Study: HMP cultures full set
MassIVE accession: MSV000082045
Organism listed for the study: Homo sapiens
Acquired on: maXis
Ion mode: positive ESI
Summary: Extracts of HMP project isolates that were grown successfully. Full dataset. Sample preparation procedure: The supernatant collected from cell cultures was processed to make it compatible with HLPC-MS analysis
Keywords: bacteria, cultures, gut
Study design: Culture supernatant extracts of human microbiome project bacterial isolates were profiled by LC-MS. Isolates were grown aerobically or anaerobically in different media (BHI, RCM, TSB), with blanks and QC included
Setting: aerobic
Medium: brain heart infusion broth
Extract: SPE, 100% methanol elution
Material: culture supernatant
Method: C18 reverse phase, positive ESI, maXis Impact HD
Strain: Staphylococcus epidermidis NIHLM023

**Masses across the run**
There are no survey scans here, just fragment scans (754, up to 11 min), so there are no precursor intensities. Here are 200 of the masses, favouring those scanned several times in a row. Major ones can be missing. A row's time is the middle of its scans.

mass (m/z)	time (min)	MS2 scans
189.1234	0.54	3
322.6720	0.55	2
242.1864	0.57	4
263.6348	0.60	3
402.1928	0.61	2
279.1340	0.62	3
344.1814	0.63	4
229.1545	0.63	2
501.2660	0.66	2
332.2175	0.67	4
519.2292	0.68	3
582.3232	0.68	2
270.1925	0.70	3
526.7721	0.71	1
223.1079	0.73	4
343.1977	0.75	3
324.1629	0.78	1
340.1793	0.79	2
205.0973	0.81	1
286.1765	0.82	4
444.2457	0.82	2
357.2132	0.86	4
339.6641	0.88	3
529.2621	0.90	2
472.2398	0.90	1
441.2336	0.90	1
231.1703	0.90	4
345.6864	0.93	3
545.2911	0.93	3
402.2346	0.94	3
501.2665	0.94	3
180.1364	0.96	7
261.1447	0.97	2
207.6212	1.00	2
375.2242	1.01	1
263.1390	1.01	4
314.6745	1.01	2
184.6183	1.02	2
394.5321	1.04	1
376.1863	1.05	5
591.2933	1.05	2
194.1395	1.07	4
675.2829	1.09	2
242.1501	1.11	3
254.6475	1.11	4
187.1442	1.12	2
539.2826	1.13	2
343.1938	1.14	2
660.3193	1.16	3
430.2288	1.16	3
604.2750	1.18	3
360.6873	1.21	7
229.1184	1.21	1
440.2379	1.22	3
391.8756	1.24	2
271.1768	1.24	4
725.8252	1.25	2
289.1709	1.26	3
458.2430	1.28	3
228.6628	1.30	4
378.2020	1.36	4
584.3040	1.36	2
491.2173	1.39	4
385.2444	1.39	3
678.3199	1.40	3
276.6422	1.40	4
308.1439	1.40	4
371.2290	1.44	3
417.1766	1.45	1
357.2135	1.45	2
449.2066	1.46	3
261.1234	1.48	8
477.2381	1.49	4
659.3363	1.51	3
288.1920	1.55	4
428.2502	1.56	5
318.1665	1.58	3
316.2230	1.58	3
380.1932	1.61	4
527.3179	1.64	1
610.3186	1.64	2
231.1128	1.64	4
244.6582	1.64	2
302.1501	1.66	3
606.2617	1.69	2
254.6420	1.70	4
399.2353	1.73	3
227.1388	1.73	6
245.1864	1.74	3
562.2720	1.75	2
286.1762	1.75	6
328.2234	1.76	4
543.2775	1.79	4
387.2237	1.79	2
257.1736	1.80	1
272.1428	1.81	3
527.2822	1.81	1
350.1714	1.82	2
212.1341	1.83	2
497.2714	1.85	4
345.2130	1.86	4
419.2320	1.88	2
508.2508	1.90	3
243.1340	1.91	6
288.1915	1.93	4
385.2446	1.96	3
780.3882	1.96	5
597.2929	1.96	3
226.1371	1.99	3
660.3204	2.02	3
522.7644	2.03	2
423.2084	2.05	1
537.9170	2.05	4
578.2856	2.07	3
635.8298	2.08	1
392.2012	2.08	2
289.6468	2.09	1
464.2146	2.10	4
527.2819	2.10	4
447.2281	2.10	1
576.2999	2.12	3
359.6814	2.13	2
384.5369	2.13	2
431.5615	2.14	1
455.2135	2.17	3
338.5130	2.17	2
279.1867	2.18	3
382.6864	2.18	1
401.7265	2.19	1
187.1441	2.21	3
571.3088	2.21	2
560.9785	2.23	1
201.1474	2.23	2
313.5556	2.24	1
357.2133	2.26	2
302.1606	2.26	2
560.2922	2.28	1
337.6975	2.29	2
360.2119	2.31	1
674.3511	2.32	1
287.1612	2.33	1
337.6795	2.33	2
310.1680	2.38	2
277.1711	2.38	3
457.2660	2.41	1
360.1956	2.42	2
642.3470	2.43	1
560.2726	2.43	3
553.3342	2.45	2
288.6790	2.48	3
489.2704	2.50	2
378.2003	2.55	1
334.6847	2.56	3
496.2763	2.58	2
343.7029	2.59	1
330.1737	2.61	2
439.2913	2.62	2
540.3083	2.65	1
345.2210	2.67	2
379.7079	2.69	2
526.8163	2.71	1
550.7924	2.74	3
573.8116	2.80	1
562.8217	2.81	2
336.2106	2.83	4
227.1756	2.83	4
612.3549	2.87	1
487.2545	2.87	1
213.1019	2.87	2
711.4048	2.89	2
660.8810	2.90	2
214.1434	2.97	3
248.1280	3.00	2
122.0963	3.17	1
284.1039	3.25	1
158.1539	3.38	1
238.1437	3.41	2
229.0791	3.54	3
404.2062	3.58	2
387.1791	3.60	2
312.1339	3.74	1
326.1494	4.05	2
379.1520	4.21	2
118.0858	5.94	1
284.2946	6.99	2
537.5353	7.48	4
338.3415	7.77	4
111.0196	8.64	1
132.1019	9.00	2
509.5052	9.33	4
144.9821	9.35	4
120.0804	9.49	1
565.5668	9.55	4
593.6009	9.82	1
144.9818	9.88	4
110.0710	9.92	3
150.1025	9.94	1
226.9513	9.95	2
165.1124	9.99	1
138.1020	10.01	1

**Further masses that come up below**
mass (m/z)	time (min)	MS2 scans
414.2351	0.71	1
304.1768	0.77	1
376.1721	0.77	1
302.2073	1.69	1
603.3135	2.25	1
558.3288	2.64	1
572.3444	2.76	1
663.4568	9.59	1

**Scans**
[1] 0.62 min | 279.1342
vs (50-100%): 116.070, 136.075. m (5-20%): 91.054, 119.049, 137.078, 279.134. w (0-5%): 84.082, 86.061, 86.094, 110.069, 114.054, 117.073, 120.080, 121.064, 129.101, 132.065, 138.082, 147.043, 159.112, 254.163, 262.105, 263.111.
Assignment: tyrosyl-proline, C14H18N2O4, [M+H]+, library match (level 2). SMILES NC(Cc1ccc(O)cc1)C(=O)N1CCCC1C(=O)O.
Annotated peaks:
m/z 84.082 C5H10N+ (C9H9NO4 lost)
m/z 91.054 C7H7+ benzyl/tropylium
m/z 114.054 C5H8NO2+ (C9H11NO2 lost)
m/z 116.070 C5H10NO2+ (C9H9NO2 lost)
m/z 119.049 C8H7O+ (C6H12N2O3 lost)
m/z 121.064 C8H9O+ (C6H10N2O3 lost)
m/z 136.075 C8H10NO+ tyrosine immonium
m/z 147.043 C9H7O2+ (C5H12N2O2 lost)
m/z 262.105 C14H16NO4+ (NH3 lost)
m/z 279.134 C14H19N2O4+ (precursor)

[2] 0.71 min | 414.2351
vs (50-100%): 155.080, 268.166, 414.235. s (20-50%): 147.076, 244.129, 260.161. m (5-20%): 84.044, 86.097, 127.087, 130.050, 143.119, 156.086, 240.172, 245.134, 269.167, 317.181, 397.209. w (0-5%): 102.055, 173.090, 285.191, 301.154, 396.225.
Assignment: [M+H]+ of C18H31N5O6; a weak lead is CC(C)CC(NC(=O)CNC(=O)C1CCCN1)C(=O)NC(CCC(N)=O)C(=O)O or something close to it.
Chance of each structure for C18H31N5O6 [M+H]+:
CC(C)CC(NC(=O)CNC(=O)C1CCCN1)C(=O)NC(CCC(N)=O)C(=O)O: 0.23
CCC(C)C(NC(=O)CNC(=O)C1CCCN1)C(=O)NC(CCC(N)=O)C(=O)O (in silico): 0.04
something else: 0.73
Annotated peaks:
m/z 84.044 C4H6NO+
m/z 86.097 C5H12N+
m/z 102.055 C4H8NO2+
m/z 127.087 C6H11N2O+
m/z 130.050 C5H8NO3+
m/z 143.119 C7H15N2O+
m/z 147.076 C5H11N2O3+
m/z 155.080 C7H11N2O2+
m/z 244.129 C10H18N3O4+ (C8H14N2O2 lost)
m/z 260.161 C11H22N3O4+ (C7H10N2O2 lost)
m/z 285.191 C13H25N4O3+ (C5H7NO3 lost)
m/z 301.154 C17H21N2O3+
m/z 317.181 C13H25N4O5+ (C5H7NO lost)
m/z 396.225 C18H30N5O5+ (H2O lost)
m/z 397.209 C18H29N4O6+ (NH3 lost)
m/z 414.235 C18H32N5O6+ (precursor)

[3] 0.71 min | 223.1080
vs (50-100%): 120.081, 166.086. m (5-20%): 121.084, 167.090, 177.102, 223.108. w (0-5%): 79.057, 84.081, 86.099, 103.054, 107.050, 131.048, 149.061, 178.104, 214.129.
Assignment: Glycyl-L-phenylalanine, C11H14N2O3, [M+H]+, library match (level 2). SMILES c1ccccc1CC(NC(=O)CN)C(=O)O.
Annotated peaks:
m/z 103.054 C8H7+ (C3H8N2O3 lost)
m/z 131.048 C9H7O+ (C2H8N2O2 lost)
m/z 166.086 C9H12NO2+ (C2H3NO lost)
m/z 177.102 C10H13N2O+ (CH2O2 lost)
m/z 223.108 C11H15N2O3+ (precursor)

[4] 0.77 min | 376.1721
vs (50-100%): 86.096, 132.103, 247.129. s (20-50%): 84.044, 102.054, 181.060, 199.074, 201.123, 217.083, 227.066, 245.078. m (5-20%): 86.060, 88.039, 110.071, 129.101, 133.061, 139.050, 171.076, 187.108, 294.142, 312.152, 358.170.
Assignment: [M+H]+ of C15H25N3O8; a weak lead is Glu-Asp-Ile, CCC(C)C(NC(=O)C(CC(=O)O)NC(=O)C(N)CCC(=O)O)C(=O)O or something close to it.
Chance of each structure for C15H25N3O8 [M+H]+:
Glu-Asp-Ile, CCC(C)C(NC(=O)C(CC(=O)O)NC(=O)C(N)CCC(=O)O)C(=O)O: 0.28
Glu-Asp-Leu, CC(C)CC(NC(=O)C(CC(=O)O)NC(=O)C(N)CCC(=O)O)C(=O)O: 0.05
something else: 0.67
Annotated peaks:
m/z 84.044 C4H6NO+
m/z 86.060 C4H8NO+
m/z 86.096 C5H12N+
m/z 88.039 C3H6NO2+
m/z 102.054 C4H8NO2+
m/z 110.071 C5H8N3+
m/z 133.061 C4H9N2O3+
m/z 139.050 C6H7N2O2+
m/z 171.076 C7H11N2O3+
m/z 181.060 C8H9N2O3+ (C7H17NO5 lost)
m/z 187.108 C8H15N2O3+ (C7H11NO5 lost)
m/z 201.123 C9H17N2O3+ (C6H9NO5 lost)
m/z 217.083 C8H13N2O5+ (C7H13NO3 lost)
m/z 227.066 C9H11N2O5+ (C6H15NO3 lost)
m/z 245.078 C9H13N2O6+ (C6H13NO2 lost)
m/z 247.129 C10H19N2O5+ (C5H7NO3 lost)

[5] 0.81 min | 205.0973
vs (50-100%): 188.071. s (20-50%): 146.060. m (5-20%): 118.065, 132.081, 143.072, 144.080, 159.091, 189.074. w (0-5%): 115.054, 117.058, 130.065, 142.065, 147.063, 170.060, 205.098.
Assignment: [M+H]+, C11H12N2O2, NC(Cc1c[nH]c2ccccc12)C(=O)O, Tryptophan [level 2] Alternative with the same formula: O=C(O)CNCc1c[nH]c2ccccc12.
Annotated peaks:
m/z 115.054 C9H7+ (C2H6N2O2 lost)
m/z 118.065 C8H8N+ (C3H5NO2 lost)
m/z 130.065 C9H8N+ (C2H5NO2 lost)
m/z 132.081 C9H10N+ (C2H3NO2 lost)
m/z 142.065 C10H8N+ (CH5NO2 lost)
m/z 144.080 C10H10N+ (CH3NO2 lost)
m/z 146.060 C9H8NO+ (C2H5NO lost)
m/z 159.091 C10H11N2+ (CH2O2 lost)
m/z 170.060 C11H8NO+ (H2O + NH3 lost)
m/z 188.071 C11H10NO2+ (NH3 lost)
m/z 205.098 C11H13N2O2+ (precursor)

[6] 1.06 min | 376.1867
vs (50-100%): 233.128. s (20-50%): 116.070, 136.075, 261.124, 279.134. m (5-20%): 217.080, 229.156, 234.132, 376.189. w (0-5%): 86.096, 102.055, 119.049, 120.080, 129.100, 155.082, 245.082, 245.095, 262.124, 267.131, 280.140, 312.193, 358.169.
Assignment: [M+H]+ of C19H25N3O5; probably Pro-Tyr-Pro, O=C(NC(Cc1ccc(O)cc1)C(=O)N1CCCC1C(=O)O)C1CCCN1 or a near isomer.
Annotated peaks:
m/z 86.096 C5H12N+
m/z 102.055 C4H8NO2+
m/z 116.070 C5H10NO2+
m/z 136.075 C8H10NO+
m/z 217.080 C8H13N2O5+ (C11H13N lost)
m/z 233.128 C13H17N2O2+ (C6H9NO3 lost)
m/z 261.124 C14H17N2O3+ (C5H9NO2 lost)
m/z 262.124 C18H16NO+
m/z 279.134 C14H19N2O4+ (C5H7NO lost)
m/z 376.189 C19H26N3O5+ (precursor)

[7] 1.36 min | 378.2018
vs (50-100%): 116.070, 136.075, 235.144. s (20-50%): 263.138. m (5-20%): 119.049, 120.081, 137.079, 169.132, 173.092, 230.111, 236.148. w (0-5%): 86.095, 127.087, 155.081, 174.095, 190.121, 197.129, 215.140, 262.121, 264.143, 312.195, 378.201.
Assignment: [M+H]+ of C19H27N3O5; probably Tyr-Val-Pro, CC(C)C(NC(=O)C(N)Cc1ccc(O)cc1)C(=O)N1CCCC1C(=O)O or a near isomer. Likely class: Carboxylic acids and derivatives.
Annotated peaks:
m/z 86.095 C5H12N+
m/z 116.070 C5H10NO2+
m/z 119.049 C8H7O+
m/z 136.075 C8H10NO+
m/z 169.132 C9H17N2O+
m/z 173.092 C7H13N2O3+
m/z 215.140 C10H19N2O3+ (C9H9NO2 lost)
m/z 230.111 C9H16N3O4+ (C10H12O lost)
m/z 235.144 C13H19N2O2+ (C6H9NO3 lost)
m/z 263.138 C14H19N2O3+ (C5H9NO2 lost)
m/z 378.201 C19H28N3O5+ (precursor)

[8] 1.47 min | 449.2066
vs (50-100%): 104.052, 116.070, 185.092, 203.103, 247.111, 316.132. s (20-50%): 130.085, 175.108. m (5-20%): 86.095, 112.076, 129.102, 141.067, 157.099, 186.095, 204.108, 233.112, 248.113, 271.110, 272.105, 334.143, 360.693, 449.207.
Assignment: [M+H]+ of C18H32N4O7S; probably CSCCC(NC(=O)C(NC(=O)C(N)C(C)O)C(C)O)C(=O)N1CCCC1C(=O)O or a near isomer.
Annotated peaks:
m/z 86.095 C5H12N+
m/z 104.052 C4H10NS+
m/z 112.076 C6H10NO+
m/z 116.070 C5H10NO2+
m/z 130.085 C6H12NO2+
m/z 141.067 C6H9N2O2+
m/z 175.108 C7H15N2O3+
m/z 185.092 C8H13N2O3+
m/z 203.103 C8H15N2O4+
m/z 247.111 C10H19N2O3S+
m/z 271.110 C12H19N2O3S+ (C6H14N2O4 lost)
m/z 272.105 C11H18N3O3S+ (C7H15NO4 lost)
m/z 316.132 C13H22N3O4S+ (C5H11NO3 lost)
m/z 334.143 C13H24N3O5S+ (C5H9NO2 lost)
m/z 449.207 C18H33N4O7S+ (precursor)

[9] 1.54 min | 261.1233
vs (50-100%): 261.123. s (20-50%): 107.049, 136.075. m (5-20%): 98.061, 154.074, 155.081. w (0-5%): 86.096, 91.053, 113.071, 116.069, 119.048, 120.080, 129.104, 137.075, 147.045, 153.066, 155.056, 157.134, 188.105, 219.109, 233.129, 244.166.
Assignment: C14H16N2O3, [M+H]+: cyclo(tyrosyl-prolyl) or an isomer (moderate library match). O=C1C(Cc2ccc(O)cc2)N=C(O)C2CCCN12.
Annotated peaks:
m/z 98.061 C5H8NO+ (C9H9NO2 lost)
m/z 107.049 C7H7O+ (C7H10N2O2 lost)
m/z 113.071 C5H9N2O+ (C9H8O2 lost)
m/z 119.048 C8H7O+ (C6H10N2O2 lost)
m/z 136.075 C8H10NO+ (C6H7NO2 lost)
m/z 147.045 C9H7O2+ (C5H10N2O lost)
m/z 153.066 C7H9N2O2+ (C7H8O lost)
m/z 154.074 C7H10N2O2+•
m/z 155.081 C7H11N2O2+ (C7H6O lost)
m/z 233.129 C13H17N2O2+ (CO lost)
m/z 261.123 C14H17N2O3+ (precursor)

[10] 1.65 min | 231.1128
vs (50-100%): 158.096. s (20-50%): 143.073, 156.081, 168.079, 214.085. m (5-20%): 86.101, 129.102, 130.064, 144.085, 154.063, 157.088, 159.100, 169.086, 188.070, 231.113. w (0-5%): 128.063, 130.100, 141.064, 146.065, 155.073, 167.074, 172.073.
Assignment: Tentative: Tetrahydroharman-3-carboxylic acid (C13H14N2O2, [M+H]+), CC1NC(C(=O)O)Cc2c1[nH]c1ccccc21, or a close isomer.
Annotated peaks:
m/z 130.064 C9H8N+ (C4H7NO2 lost)
m/z 143.073 C10H9N+•
m/z 156.081 C11H10N+ (C2H5NO2 lost)
m/z 158.096 C11H12N+ (C2H3NO2 lost)
m/z 168.079 C12H10N+ (CH5NO2 lost)
m/z 188.070 C11H10NO2+ (C2H5N lost)
m/z 214.085 C13H12NO2+ (NH3 lost)
m/z 231.113 C13H15N2O2+ (precursor)

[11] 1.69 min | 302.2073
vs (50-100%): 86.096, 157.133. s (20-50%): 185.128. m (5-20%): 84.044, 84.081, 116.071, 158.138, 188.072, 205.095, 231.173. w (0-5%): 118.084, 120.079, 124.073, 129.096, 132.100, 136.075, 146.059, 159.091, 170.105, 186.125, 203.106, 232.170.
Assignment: [M+H]+ of C14H27N3O4; a weak lead is Ala-Ile-Val, CCC(C)C(NC(=O)C(C)N)C(=O)NC(C(=O)O)C(C)C or something close to it.
Annotated peaks:
m/z 84.044 C4H6NO+
m/z 84.081 C5H10N+
m/z 86.096 C5H12N+
m/z 116.071 C5H10NO2+ (C9H18N2O2 lost)
m/z 146.059 C9H8NO+
m/z 157.133 C8H17N2O+ (C6H11NO3 lost)
m/z 185.128 C9H17N2O2+ (C5H11NO2 lost)
m/z 231.173 C14H21N3+•

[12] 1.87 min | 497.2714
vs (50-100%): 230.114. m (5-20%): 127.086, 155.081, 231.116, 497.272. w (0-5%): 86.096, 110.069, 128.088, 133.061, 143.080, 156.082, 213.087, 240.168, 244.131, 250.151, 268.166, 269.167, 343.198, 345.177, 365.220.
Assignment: [M+H]+ of C22H36N6O7; a weak lead is CCC(C)C(NC(=O)C1CCCN1C(=O)CN)C(=O)N1CCCC1C(=O)NC(CC(N)=O)C(=O)O or something close to it.
Annotated peaks:
m/z 127.086 C6H11N2O+
m/z 155.081 C7H11N2O2+
m/z 230.114 C9H16N3O4+
m/z 497.272 C22H37N6O7+ (precursor)

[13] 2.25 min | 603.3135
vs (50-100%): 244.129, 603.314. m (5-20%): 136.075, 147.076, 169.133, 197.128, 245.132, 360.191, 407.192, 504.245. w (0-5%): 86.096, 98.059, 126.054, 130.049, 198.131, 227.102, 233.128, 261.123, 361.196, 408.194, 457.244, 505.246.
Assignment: [M+H]+ of C29H42N6O8; probably CC(C)C(N)C(=O)N1CCCC1C(=O)NC(Cc1ccc(O)cc1)C(=O)N1CCCC1C(=O)NC(CCC(N)=O)C(=O)O or a near isomer.
Annotated peaks:
m/z 130.049 C5H8NO3+
m/z 136.075 C8H10NO+
m/z 147.076 C5H11N2O3+
m/z 169.133 C9H17N2O+
m/z 197.128 C10H17N2O2+
m/z 233.128 C13H17N2O2+
m/z 244.129 C10H18N3O4+
m/z 261.123 C14H17N2O3+
m/z 360.191 C19H26N3O4+
m/z 504.245 C24H34N5O7+ (C5H9NO lost)
m/z 603.314 C29H43N6O8+ (precursor)

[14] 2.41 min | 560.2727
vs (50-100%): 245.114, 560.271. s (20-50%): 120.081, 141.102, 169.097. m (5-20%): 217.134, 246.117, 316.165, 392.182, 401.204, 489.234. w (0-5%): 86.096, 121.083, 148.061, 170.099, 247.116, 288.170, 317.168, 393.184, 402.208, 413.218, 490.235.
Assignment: [M+H]+ of C27H37N5O8; probably CC(N)C(=O)N1CCCC1C(=O)NC(Cc1ccccc1)C(=O)N1CCCC1C(=O)NC(CCC(=O)O)C(=O)O or a near isomer. Likely class: Polypeptides.
Annotated peaks:
m/z 141.102 C7H13N2O+
m/z 169.097 C8H13N2O2+
m/z 217.134 C13H17N2O+
m/z 245.114 C10H17N2O5+
m/z 316.165 C17H22N3O3+
m/z 489.234 C24H33N4O7+ (C3H5NO lost)
m/z 560.271 C27H38N5O8+ (precursor)

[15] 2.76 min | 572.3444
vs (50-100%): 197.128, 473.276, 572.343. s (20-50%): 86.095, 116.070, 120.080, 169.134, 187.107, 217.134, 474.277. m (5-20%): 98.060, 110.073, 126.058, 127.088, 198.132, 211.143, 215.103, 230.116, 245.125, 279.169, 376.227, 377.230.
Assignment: [M+H]+ of C30H45N5O6; a weak lead is CC(C)CC(NC(=O)C(Cc1ccccc1)NC(=O)C1CCCN1C(=O)C1CCCN1C(=O)C(N)C(C)C)C(=O)O or something close to it.
Chance of each structure for C30H45N5O6 [M+H]+:
CC(C)CC(NC(=O)C(Cc1ccccc1)NC(=O)C1CCCN1C(=O)C1CCCN1C(=O)C(N)C(C)C)C(=O)O: 0.18
CCC(C)C(NC(=O)C(Cc1ccccc1)NC(=O)C1CCCN1C(=O)C1CCCN1C(=O)C(N)C(C)C)C(=O)O (in silico): 0.03
something else: 0.79
Annotated peaks:
m/z 86.095 C5H12N+
m/z 98.060 C5H8NO+
m/z 116.070 C5H10NO2+
m/z 169.134 C9H17N2O+
m/z 187.107 C8H15N2O3+
m/z 197.128 C10H17N2O2+
m/z 211.143 C11H19N2O2+
m/z 215.103 C9H15N2O4+
m/z 217.134 C13H17N2O+
m/z 279.169 C15H23N2O3+
m/z 376.227 C25H30NO2+ (C5H16N4O4 lost)
m/z 473.276 C25H37N4O5+ (C5H9NO lost)
m/z 572.343 C30H46N5O6+ (precursor)

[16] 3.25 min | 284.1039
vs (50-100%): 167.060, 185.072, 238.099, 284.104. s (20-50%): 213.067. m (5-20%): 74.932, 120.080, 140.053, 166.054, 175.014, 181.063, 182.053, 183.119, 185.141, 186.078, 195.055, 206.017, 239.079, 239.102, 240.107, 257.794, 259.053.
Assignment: [M+H]+ of C15H13N3O3; best candidate, uncertain: 2-(9H-pyrido[3,4-b]indole-3-carbonylamino)propanoic acid, CC(NC(=O)c1cc2c(cn1)[nH]c1ccccc12)C(=O)O. A better scan would help confirm this.
Chance of each structure for C15H13N3O3 [M+H]+:
2-(9H-pyrido[3,4-b]indole-3-carbonylamino)propanoic acid, CC(NC(=O)c1cc2c(cn1)[nH]c1ccccc12)C(=O)O: 0.56
CC(NC(=O)c1nccc2c1[nH]c1ccccc12)C(=O)O (in silico): 0.04
something else: 0.40
Annotated peaks:
m/z 167.060 C11H7N2+ (C4H7NO3 lost)
m/z 185.072 C11H9N2O+ (C4H5NO2 lost)
m/z 195.055 C12H7N2O+ (C3H7NO2 lost)
m/z 238.099 C14H12N3O+ (CH2O2 lost)
m/z 239.079 C14H11N2O2+ (CH3NO lost)
m/z 284.104 C15H14N3O3+ (precursor)

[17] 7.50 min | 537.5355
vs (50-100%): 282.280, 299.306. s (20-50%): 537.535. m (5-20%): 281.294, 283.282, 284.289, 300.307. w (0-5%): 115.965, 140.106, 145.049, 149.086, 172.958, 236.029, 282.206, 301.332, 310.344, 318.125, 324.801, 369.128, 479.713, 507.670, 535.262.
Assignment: [M+H]+ of C34H68N2O2; a weak lead is N-[2-(hexadecanoylamino)ethyl]hexadecanamide, CCCCCCCCCCCCCCCC(=O)NCCNC(=O)CCCCCCCCCCCCCCC or something close to it. Likely class: Fatty Acyls.
Annotated peaks:
m/z 281.294 C18H37N2+
m/z 282.280 C18H36NO+
m/z 299.306 C18H39N2O+
m/z 537.535 C34H69N2O2+ (precursor)

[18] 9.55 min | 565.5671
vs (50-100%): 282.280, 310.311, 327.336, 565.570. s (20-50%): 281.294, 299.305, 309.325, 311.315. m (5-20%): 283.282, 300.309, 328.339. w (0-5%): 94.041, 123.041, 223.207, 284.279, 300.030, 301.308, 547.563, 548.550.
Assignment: [M+H]+ of C36H72N2O2; probably N-[2-(hexadecanoylamino)ethyl]octadecanamide, CCCCCCCCCCCCCCCCCC(=O)NCCNC(=O)CCCCCCCCCCCCCCC or a near isomer.
Annotated peaks:
m/z 281.294 C18H37N2+
m/z 282.280 C18H36NO+
m/z 299.305 C18H39N2O+
m/z 309.325 C20H41N2+
m/z 310.311 C20H40NO+
m/z 327.336 C20H43N2O+
m/z 565.570 C36H73N2O2+ (precursor)

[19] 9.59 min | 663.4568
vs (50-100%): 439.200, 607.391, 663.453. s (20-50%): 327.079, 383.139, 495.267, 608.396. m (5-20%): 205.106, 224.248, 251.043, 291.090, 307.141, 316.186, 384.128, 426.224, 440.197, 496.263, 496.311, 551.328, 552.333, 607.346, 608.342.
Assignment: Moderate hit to Tris(2,4-di-tert-butylphenyl)phosphate, P(=O)(Oc1ccc(C(C)(C)C)cc1C(C)(C)C)(Oc1ccc(C(C)(C)C)cc1C(C)(C)C)Oc1ccc(C(C)(C)C)cc1C(C)(C)C; C42H63O4P as [M+H]+. The formula is firmer than the structure.
Annotated peaks:
m/z 383.139 C22H24O4P+
m/z 439.200 C26H32O4P+
m/z 495.267 C30H40O4P+ (C12H24 lost)
m/z 551.328 C34H48O4P+ (C8H16 lost)
m/z 552.333 C34H49O4P+•
m/z 607.391 C38H56O4P+ (C4H8 lost)
m/z 663.453 C42H64O4P+ (precursor)

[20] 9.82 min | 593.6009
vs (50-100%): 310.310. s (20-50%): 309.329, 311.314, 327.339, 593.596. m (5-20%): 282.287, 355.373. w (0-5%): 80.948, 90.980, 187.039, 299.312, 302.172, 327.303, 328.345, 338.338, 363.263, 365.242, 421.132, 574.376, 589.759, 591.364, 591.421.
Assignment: [M+H]+ of C38H76N2O2; a weak lead is CCCCCCCCCCCCCCCCCC(=O)NCCNC(=O)CCCCCCCCCCCCCCCCC or something close to it. A better scan would help confirm this.
Annotated peaks:
m/z 310.310 C20H40NO+
m/z 593.596 C38H77N2O2+ (precursor)

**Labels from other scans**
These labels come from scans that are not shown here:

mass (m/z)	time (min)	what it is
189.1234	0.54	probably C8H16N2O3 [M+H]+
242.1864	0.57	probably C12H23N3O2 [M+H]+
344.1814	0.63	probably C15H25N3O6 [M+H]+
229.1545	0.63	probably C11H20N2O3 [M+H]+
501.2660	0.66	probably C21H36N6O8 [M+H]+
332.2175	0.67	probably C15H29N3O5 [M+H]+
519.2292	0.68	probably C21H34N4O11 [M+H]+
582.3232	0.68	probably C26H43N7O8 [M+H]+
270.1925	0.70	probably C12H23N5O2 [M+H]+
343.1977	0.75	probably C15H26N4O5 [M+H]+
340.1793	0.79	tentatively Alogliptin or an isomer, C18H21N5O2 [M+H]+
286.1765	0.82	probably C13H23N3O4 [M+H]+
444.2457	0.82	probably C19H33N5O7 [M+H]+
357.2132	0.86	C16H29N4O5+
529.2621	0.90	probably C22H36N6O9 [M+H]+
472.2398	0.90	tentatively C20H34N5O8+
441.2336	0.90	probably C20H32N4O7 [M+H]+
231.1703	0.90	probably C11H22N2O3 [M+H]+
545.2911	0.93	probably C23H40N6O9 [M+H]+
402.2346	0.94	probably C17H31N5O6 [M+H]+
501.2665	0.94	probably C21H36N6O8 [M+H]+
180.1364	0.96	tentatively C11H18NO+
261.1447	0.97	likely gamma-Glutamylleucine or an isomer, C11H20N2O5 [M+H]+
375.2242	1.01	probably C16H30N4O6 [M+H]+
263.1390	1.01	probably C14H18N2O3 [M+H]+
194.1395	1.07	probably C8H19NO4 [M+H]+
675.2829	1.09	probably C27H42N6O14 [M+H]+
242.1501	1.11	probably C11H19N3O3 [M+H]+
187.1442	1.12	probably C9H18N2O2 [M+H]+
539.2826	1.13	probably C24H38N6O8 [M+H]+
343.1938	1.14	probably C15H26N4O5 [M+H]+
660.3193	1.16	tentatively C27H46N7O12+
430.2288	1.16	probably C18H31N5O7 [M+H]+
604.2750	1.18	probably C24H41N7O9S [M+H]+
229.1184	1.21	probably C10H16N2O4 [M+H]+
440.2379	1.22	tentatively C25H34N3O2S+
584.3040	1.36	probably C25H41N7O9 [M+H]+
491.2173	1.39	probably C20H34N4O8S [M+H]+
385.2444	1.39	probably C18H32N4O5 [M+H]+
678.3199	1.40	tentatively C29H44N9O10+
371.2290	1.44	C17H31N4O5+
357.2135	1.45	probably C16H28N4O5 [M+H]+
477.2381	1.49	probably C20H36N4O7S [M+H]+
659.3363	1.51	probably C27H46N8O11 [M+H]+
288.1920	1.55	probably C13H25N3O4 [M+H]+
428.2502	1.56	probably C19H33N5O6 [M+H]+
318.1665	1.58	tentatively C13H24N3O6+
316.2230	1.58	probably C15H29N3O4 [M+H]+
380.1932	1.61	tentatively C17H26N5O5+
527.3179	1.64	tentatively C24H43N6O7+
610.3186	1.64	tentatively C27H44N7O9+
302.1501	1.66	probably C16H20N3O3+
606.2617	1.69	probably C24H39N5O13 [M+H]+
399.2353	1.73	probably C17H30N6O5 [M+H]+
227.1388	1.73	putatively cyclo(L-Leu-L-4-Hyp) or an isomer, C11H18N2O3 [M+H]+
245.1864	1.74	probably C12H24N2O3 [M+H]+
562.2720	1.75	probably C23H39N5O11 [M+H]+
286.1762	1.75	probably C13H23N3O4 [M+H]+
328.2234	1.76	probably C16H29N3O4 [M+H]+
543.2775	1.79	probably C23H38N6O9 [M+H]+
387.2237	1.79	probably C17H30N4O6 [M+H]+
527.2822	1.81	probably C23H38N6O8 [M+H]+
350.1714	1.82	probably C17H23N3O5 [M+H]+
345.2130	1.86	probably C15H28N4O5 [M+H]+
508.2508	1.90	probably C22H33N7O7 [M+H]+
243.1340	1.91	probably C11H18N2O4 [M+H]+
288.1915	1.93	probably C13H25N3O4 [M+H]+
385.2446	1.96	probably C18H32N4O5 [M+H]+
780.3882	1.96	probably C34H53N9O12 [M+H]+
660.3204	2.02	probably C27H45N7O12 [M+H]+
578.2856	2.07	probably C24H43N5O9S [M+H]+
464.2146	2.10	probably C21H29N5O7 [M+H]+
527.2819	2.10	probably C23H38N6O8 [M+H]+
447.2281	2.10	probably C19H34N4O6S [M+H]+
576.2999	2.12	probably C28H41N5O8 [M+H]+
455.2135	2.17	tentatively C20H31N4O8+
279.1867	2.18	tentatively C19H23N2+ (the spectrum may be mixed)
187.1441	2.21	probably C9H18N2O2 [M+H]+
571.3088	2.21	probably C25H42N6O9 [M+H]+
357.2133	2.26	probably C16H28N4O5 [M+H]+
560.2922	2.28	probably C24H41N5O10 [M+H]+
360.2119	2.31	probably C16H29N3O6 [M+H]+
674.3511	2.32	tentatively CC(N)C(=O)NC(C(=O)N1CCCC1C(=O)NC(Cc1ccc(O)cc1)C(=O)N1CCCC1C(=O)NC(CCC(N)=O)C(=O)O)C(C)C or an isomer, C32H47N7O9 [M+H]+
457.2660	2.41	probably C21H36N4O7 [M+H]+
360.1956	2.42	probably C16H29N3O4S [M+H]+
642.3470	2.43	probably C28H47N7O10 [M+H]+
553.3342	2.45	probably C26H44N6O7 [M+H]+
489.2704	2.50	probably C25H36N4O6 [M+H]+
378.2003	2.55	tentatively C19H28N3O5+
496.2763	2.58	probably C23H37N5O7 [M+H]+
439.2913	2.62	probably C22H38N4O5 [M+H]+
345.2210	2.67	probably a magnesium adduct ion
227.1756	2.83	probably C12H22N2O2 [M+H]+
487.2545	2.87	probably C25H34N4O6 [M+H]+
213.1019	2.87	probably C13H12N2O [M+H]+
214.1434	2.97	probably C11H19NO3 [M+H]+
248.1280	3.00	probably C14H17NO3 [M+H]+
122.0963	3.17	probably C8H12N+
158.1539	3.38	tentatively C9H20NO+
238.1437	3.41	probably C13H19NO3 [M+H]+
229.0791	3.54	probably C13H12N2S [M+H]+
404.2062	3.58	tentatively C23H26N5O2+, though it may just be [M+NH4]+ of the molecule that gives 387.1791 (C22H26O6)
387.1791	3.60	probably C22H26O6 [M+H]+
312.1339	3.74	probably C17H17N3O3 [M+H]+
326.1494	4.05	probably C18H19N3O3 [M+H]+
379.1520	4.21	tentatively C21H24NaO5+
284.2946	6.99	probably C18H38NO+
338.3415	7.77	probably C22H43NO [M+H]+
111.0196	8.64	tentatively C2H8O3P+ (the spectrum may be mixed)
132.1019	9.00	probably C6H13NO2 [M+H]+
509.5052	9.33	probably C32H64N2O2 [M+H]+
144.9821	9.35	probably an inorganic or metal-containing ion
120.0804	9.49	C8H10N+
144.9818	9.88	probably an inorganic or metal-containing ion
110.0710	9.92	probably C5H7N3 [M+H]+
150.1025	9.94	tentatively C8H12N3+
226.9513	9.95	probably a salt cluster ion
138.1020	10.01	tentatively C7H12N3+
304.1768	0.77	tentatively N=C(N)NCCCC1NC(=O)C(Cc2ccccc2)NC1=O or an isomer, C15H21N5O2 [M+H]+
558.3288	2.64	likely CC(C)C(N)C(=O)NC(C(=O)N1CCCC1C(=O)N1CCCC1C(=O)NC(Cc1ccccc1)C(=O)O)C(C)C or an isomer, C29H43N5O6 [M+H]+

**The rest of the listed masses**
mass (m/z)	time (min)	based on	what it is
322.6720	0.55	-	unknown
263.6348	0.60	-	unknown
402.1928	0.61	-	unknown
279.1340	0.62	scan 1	putatively tyrosyl-proline, C14H18N2O4 [M+H]+
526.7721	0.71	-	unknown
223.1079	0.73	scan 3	putatively Glycyl-L-phenylalanine, C11H14N2O3 [M+H]+
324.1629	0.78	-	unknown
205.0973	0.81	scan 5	putatively Tryptophan or an isomer, C11H12N2O2 [M+H]+
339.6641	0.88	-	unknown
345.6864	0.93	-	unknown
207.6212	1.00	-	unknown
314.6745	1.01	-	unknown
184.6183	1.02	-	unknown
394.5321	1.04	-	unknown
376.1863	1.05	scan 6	likely Pro-Tyr-Pro or an isomer, C19H25N3O5 [M+H]+
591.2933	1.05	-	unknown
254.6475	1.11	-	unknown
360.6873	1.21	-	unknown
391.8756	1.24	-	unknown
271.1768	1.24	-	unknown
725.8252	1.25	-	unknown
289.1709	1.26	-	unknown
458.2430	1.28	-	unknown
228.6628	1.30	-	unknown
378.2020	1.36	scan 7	likely Tyr-Val-Pro or an isomer, C19H27N3O5 [M+H]+
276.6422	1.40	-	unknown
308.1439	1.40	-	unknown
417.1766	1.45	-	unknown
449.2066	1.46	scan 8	likely CSCCC(NC(=O)C(NC(=O)C(N)C(C)O)C(C)O)C(=O)N1CCCC1C(=O)O or an isomer, C18H32N4O7S [M+H]+
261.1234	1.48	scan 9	tentatively cyclo(tyrosyl-prolyl) or an isomer, C14H16N2O3 [M+H]+
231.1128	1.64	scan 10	tentatively Tetrahydroharman-3-carboxylic acid or an isomer, C13H14N2O2 [M+H]+
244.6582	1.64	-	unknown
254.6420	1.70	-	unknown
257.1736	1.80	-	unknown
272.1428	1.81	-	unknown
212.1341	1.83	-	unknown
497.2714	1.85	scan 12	tentatively CCC(C)C(NC(=O)C1CCCN1C(=O)CN)C(=O)N1CCCC1C(=O)NC(CC(N)=O)C(=O)O or an isomer, C22H36N6O7 [M+H]+
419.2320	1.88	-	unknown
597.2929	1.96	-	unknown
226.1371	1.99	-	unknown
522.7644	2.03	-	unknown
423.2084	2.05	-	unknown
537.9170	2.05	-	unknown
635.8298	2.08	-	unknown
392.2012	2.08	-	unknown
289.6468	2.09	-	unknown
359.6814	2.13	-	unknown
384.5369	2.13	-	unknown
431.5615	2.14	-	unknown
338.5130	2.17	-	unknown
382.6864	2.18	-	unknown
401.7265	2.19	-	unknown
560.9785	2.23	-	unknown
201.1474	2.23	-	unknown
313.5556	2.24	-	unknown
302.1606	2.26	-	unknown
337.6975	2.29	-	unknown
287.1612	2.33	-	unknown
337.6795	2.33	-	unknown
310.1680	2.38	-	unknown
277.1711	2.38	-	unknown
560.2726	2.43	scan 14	likely CC(N)C(=O)N1CCCC1C(=O)NC(Cc1ccccc1)C(=O)N1CCCC1C(=O)NC(CCC(=O)O)C(=O)O or an isomer, C27H37N5O8 [M+H]+
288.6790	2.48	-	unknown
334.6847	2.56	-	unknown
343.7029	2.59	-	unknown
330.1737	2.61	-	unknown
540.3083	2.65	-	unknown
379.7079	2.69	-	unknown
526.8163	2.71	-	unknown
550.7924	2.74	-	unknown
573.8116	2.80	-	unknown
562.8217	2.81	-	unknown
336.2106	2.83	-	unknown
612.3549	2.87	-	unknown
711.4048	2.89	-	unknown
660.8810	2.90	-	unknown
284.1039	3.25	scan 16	tentatively 2-(9H-pyrido[3,4-b]indole-3-carbonylamino)propanoic acid, C15H13N3O3 [M+H]+
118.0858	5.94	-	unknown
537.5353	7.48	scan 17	tentatively N-[2-(hexadecanoylamino)ethyl]hexadecanamide or an isomer, C34H68N2O2 [M+H]+, usually a lab contaminant
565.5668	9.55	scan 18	likely N-[2-(hexadecanoylamino)ethyl]octadecanamide or an isomer, C36H72N2O2 [M+H]+, usually a lab contaminant
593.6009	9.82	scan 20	tentatively CCCCCCCCCCCCCCCCCC(=O)NCCNC(=O)CCCCCCCCCCCCCCCCC or an isomer, C38H76N2O2 [M+H]+, usually a lab contaminant
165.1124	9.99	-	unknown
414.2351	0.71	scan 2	tentatively CC(C)CC(NC(=O)CNC(=O)C1CCCN1)C(=O)NC(CCC(N)=O)C(=O)O or an isomer, C18H31N5O6 [M+H]+
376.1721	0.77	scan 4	tentatively Glu-Asp-Ile or an isomer, C15H25N3O8 [M+H]+
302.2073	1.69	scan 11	tentatively Ala-Ile-Val or an isomer, C14H27N3O4 [M+H]+
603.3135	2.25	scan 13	likely CC(C)C(N)C(=O)N1CCCC1C(=O)NC(Cc1ccc(O)cc1)C(=O)N1CCCC1C(=O)NC(CCC(N)=O)C(=O)O or an isomer, C29H42N6O8 [M+H]+
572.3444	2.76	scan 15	tentatively CC(C)CC(NC(=O)C(Cc1ccccc1)NC(=O)C1CCCN1C(=O)C1CCCN1C(=O)C(N)C(C)C)C(=O)O or an isomer, C30H45N5O6 [M+H]+
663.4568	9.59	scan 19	tentatively Tris(2,4-di-tert-butylphenyl)phosphate or an isomer, C42H63O4P [M+H]+, usually a lab contaminant

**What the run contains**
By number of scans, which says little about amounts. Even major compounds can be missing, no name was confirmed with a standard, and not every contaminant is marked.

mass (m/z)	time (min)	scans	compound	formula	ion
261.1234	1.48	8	tentatively cyclo(tyrosyl-prolyl) or an isomer	C14H16N2O3	[M+H]+
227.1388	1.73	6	putatively cyclo(L-Leu-L-4-Hyp) or an isomer	C11H18N2O3	[M+H]+
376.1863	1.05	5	likely Pro-Tyr-Pro or an isomer	C19H25N3O5	[M+H]+
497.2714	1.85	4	tentatively CCC(C)C(NC(=O)C1CCCN1C(=O)CN)C(=O)N1CCCC1C(=O)NC(CC(N)=O)C(=O)O or an isomer	C22H36N6O7	[M+H]+
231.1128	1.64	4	tentatively Tetrahydroharman-3-carboxylic acid or an isomer	C13H14N2O2	[M+H]+
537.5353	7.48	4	tentatively N-[2-(hexadecanoylamino)ethyl]hexadecanamide or an isomer, usually a lab contaminant	C34H68N2O2	[M+H]+
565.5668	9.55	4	likely N-[2-(hexadecanoylamino)ethyl]octadecanamide or an isomer, usually a lab contaminant	C36H72N2O2	[M+H]+
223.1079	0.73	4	putatively Glycyl-L-phenylalanine	C11H14N2O3	[M+H]+
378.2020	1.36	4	likely Tyr-Val-Pro or an isomer	C19H27N3O5	[M+H]+
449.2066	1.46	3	likely CSCCC(NC(=O)C(NC(=O)C(N)C(C)O)C(C)O)C(=O)N1CCCC1C(=O)O or an isomer	C18H32N4O7S	[M+H]+
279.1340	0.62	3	putatively tyrosyl-proline	C14H18N2O4	[M+H]+
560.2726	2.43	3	likely CC(N)C(=O)N1CCCC1C(=O)NC(Cc1ccccc1)C(=O)N1CCCC1C(=O)NC(CCC(=O)O)C(=O)O or an isomer	C27H37N5O8	[M+H]+
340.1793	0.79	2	tentatively Alogliptin or an isomer	C18H21N5O2	[M+H]+
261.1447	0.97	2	likely gamma-Glutamylleucine or an isomer	C11H20N2O5	[M+H]+
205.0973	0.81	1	putatively Tryptophan or an isomer	C11H12N2O2	[M+H]+
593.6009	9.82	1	tentatively CCCCCCCCCCCCCCCCCC(=O)NCCNC(=O)CCCCCCCCCCCCCCCCC or an isomer, usually a lab contaminant	C38H76N2O2	[M+H]+
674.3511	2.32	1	tentatively CC(N)C(=O)NC(C(=O)N1CCCC1C(=O)NC(Cc1ccc(O)cc1)C(=O)N1CCCC1C(=O)NC(CCC(N)=O)C(=O)O)C(C)C or an isomer	C32H47N7O9	[M+H]+
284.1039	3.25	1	tentatively 2-(9H-pyrido[3,4-b]indole-3-carbonylamino)propanoic acid	C15H13N3O3	[M+H]+
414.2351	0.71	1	tentatively CC(C)CC(NC(=O)CNC(=O)C1CCCN1)C(=O)NC(CCC(N)=O)C(=O)O or an isomer	C18H31N5O6	[M+H]+
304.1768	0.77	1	tentatively N=C(N)NCCCC1NC(=O)C(Cc2ccccc2)NC1=O or an isomer	C15H21N5O2	[M+H]+
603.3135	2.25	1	likely CC(C)C(N)C(=O)N1CCCC1C(=O)NC(Cc1ccc(O)cc1)C(=O)N1CCCC1C(=O)NC(CCC(N)=O)C(=O)O or an isomer	C29H42N6O8	[M+H]+
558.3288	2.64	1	likely CC(C)C(N)C(=O)NC(C(=O)N1CCCC1C(=O)N1CCCC1C(=O)NC(Cc1ccccc1)C(=O)O)C(C)C or an isomer	C29H43N5O6	[M+H]+
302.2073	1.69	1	tentatively Ala-Ile-Val or an isomer	C14H27N3O4	[M+H]+
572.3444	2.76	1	tentatively CC(C)CC(NC(=O)C(Cc1ccccc1)NC(=O)C1CCCN1C(=O)C1CCCN1C(=O)C(N)C(C)C)C(=O)O or an isomer	C30H45N5O6	[M+H]+
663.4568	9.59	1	tentatively Tris(2,4-di-tert-butylphenyl)phosphate or an isomer, usually a lab contaminant	C42H63O4P	[M+H]+
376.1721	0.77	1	tentatively Glu-Asp-Ile or an isomer	C15H25N3O8	[M+H]+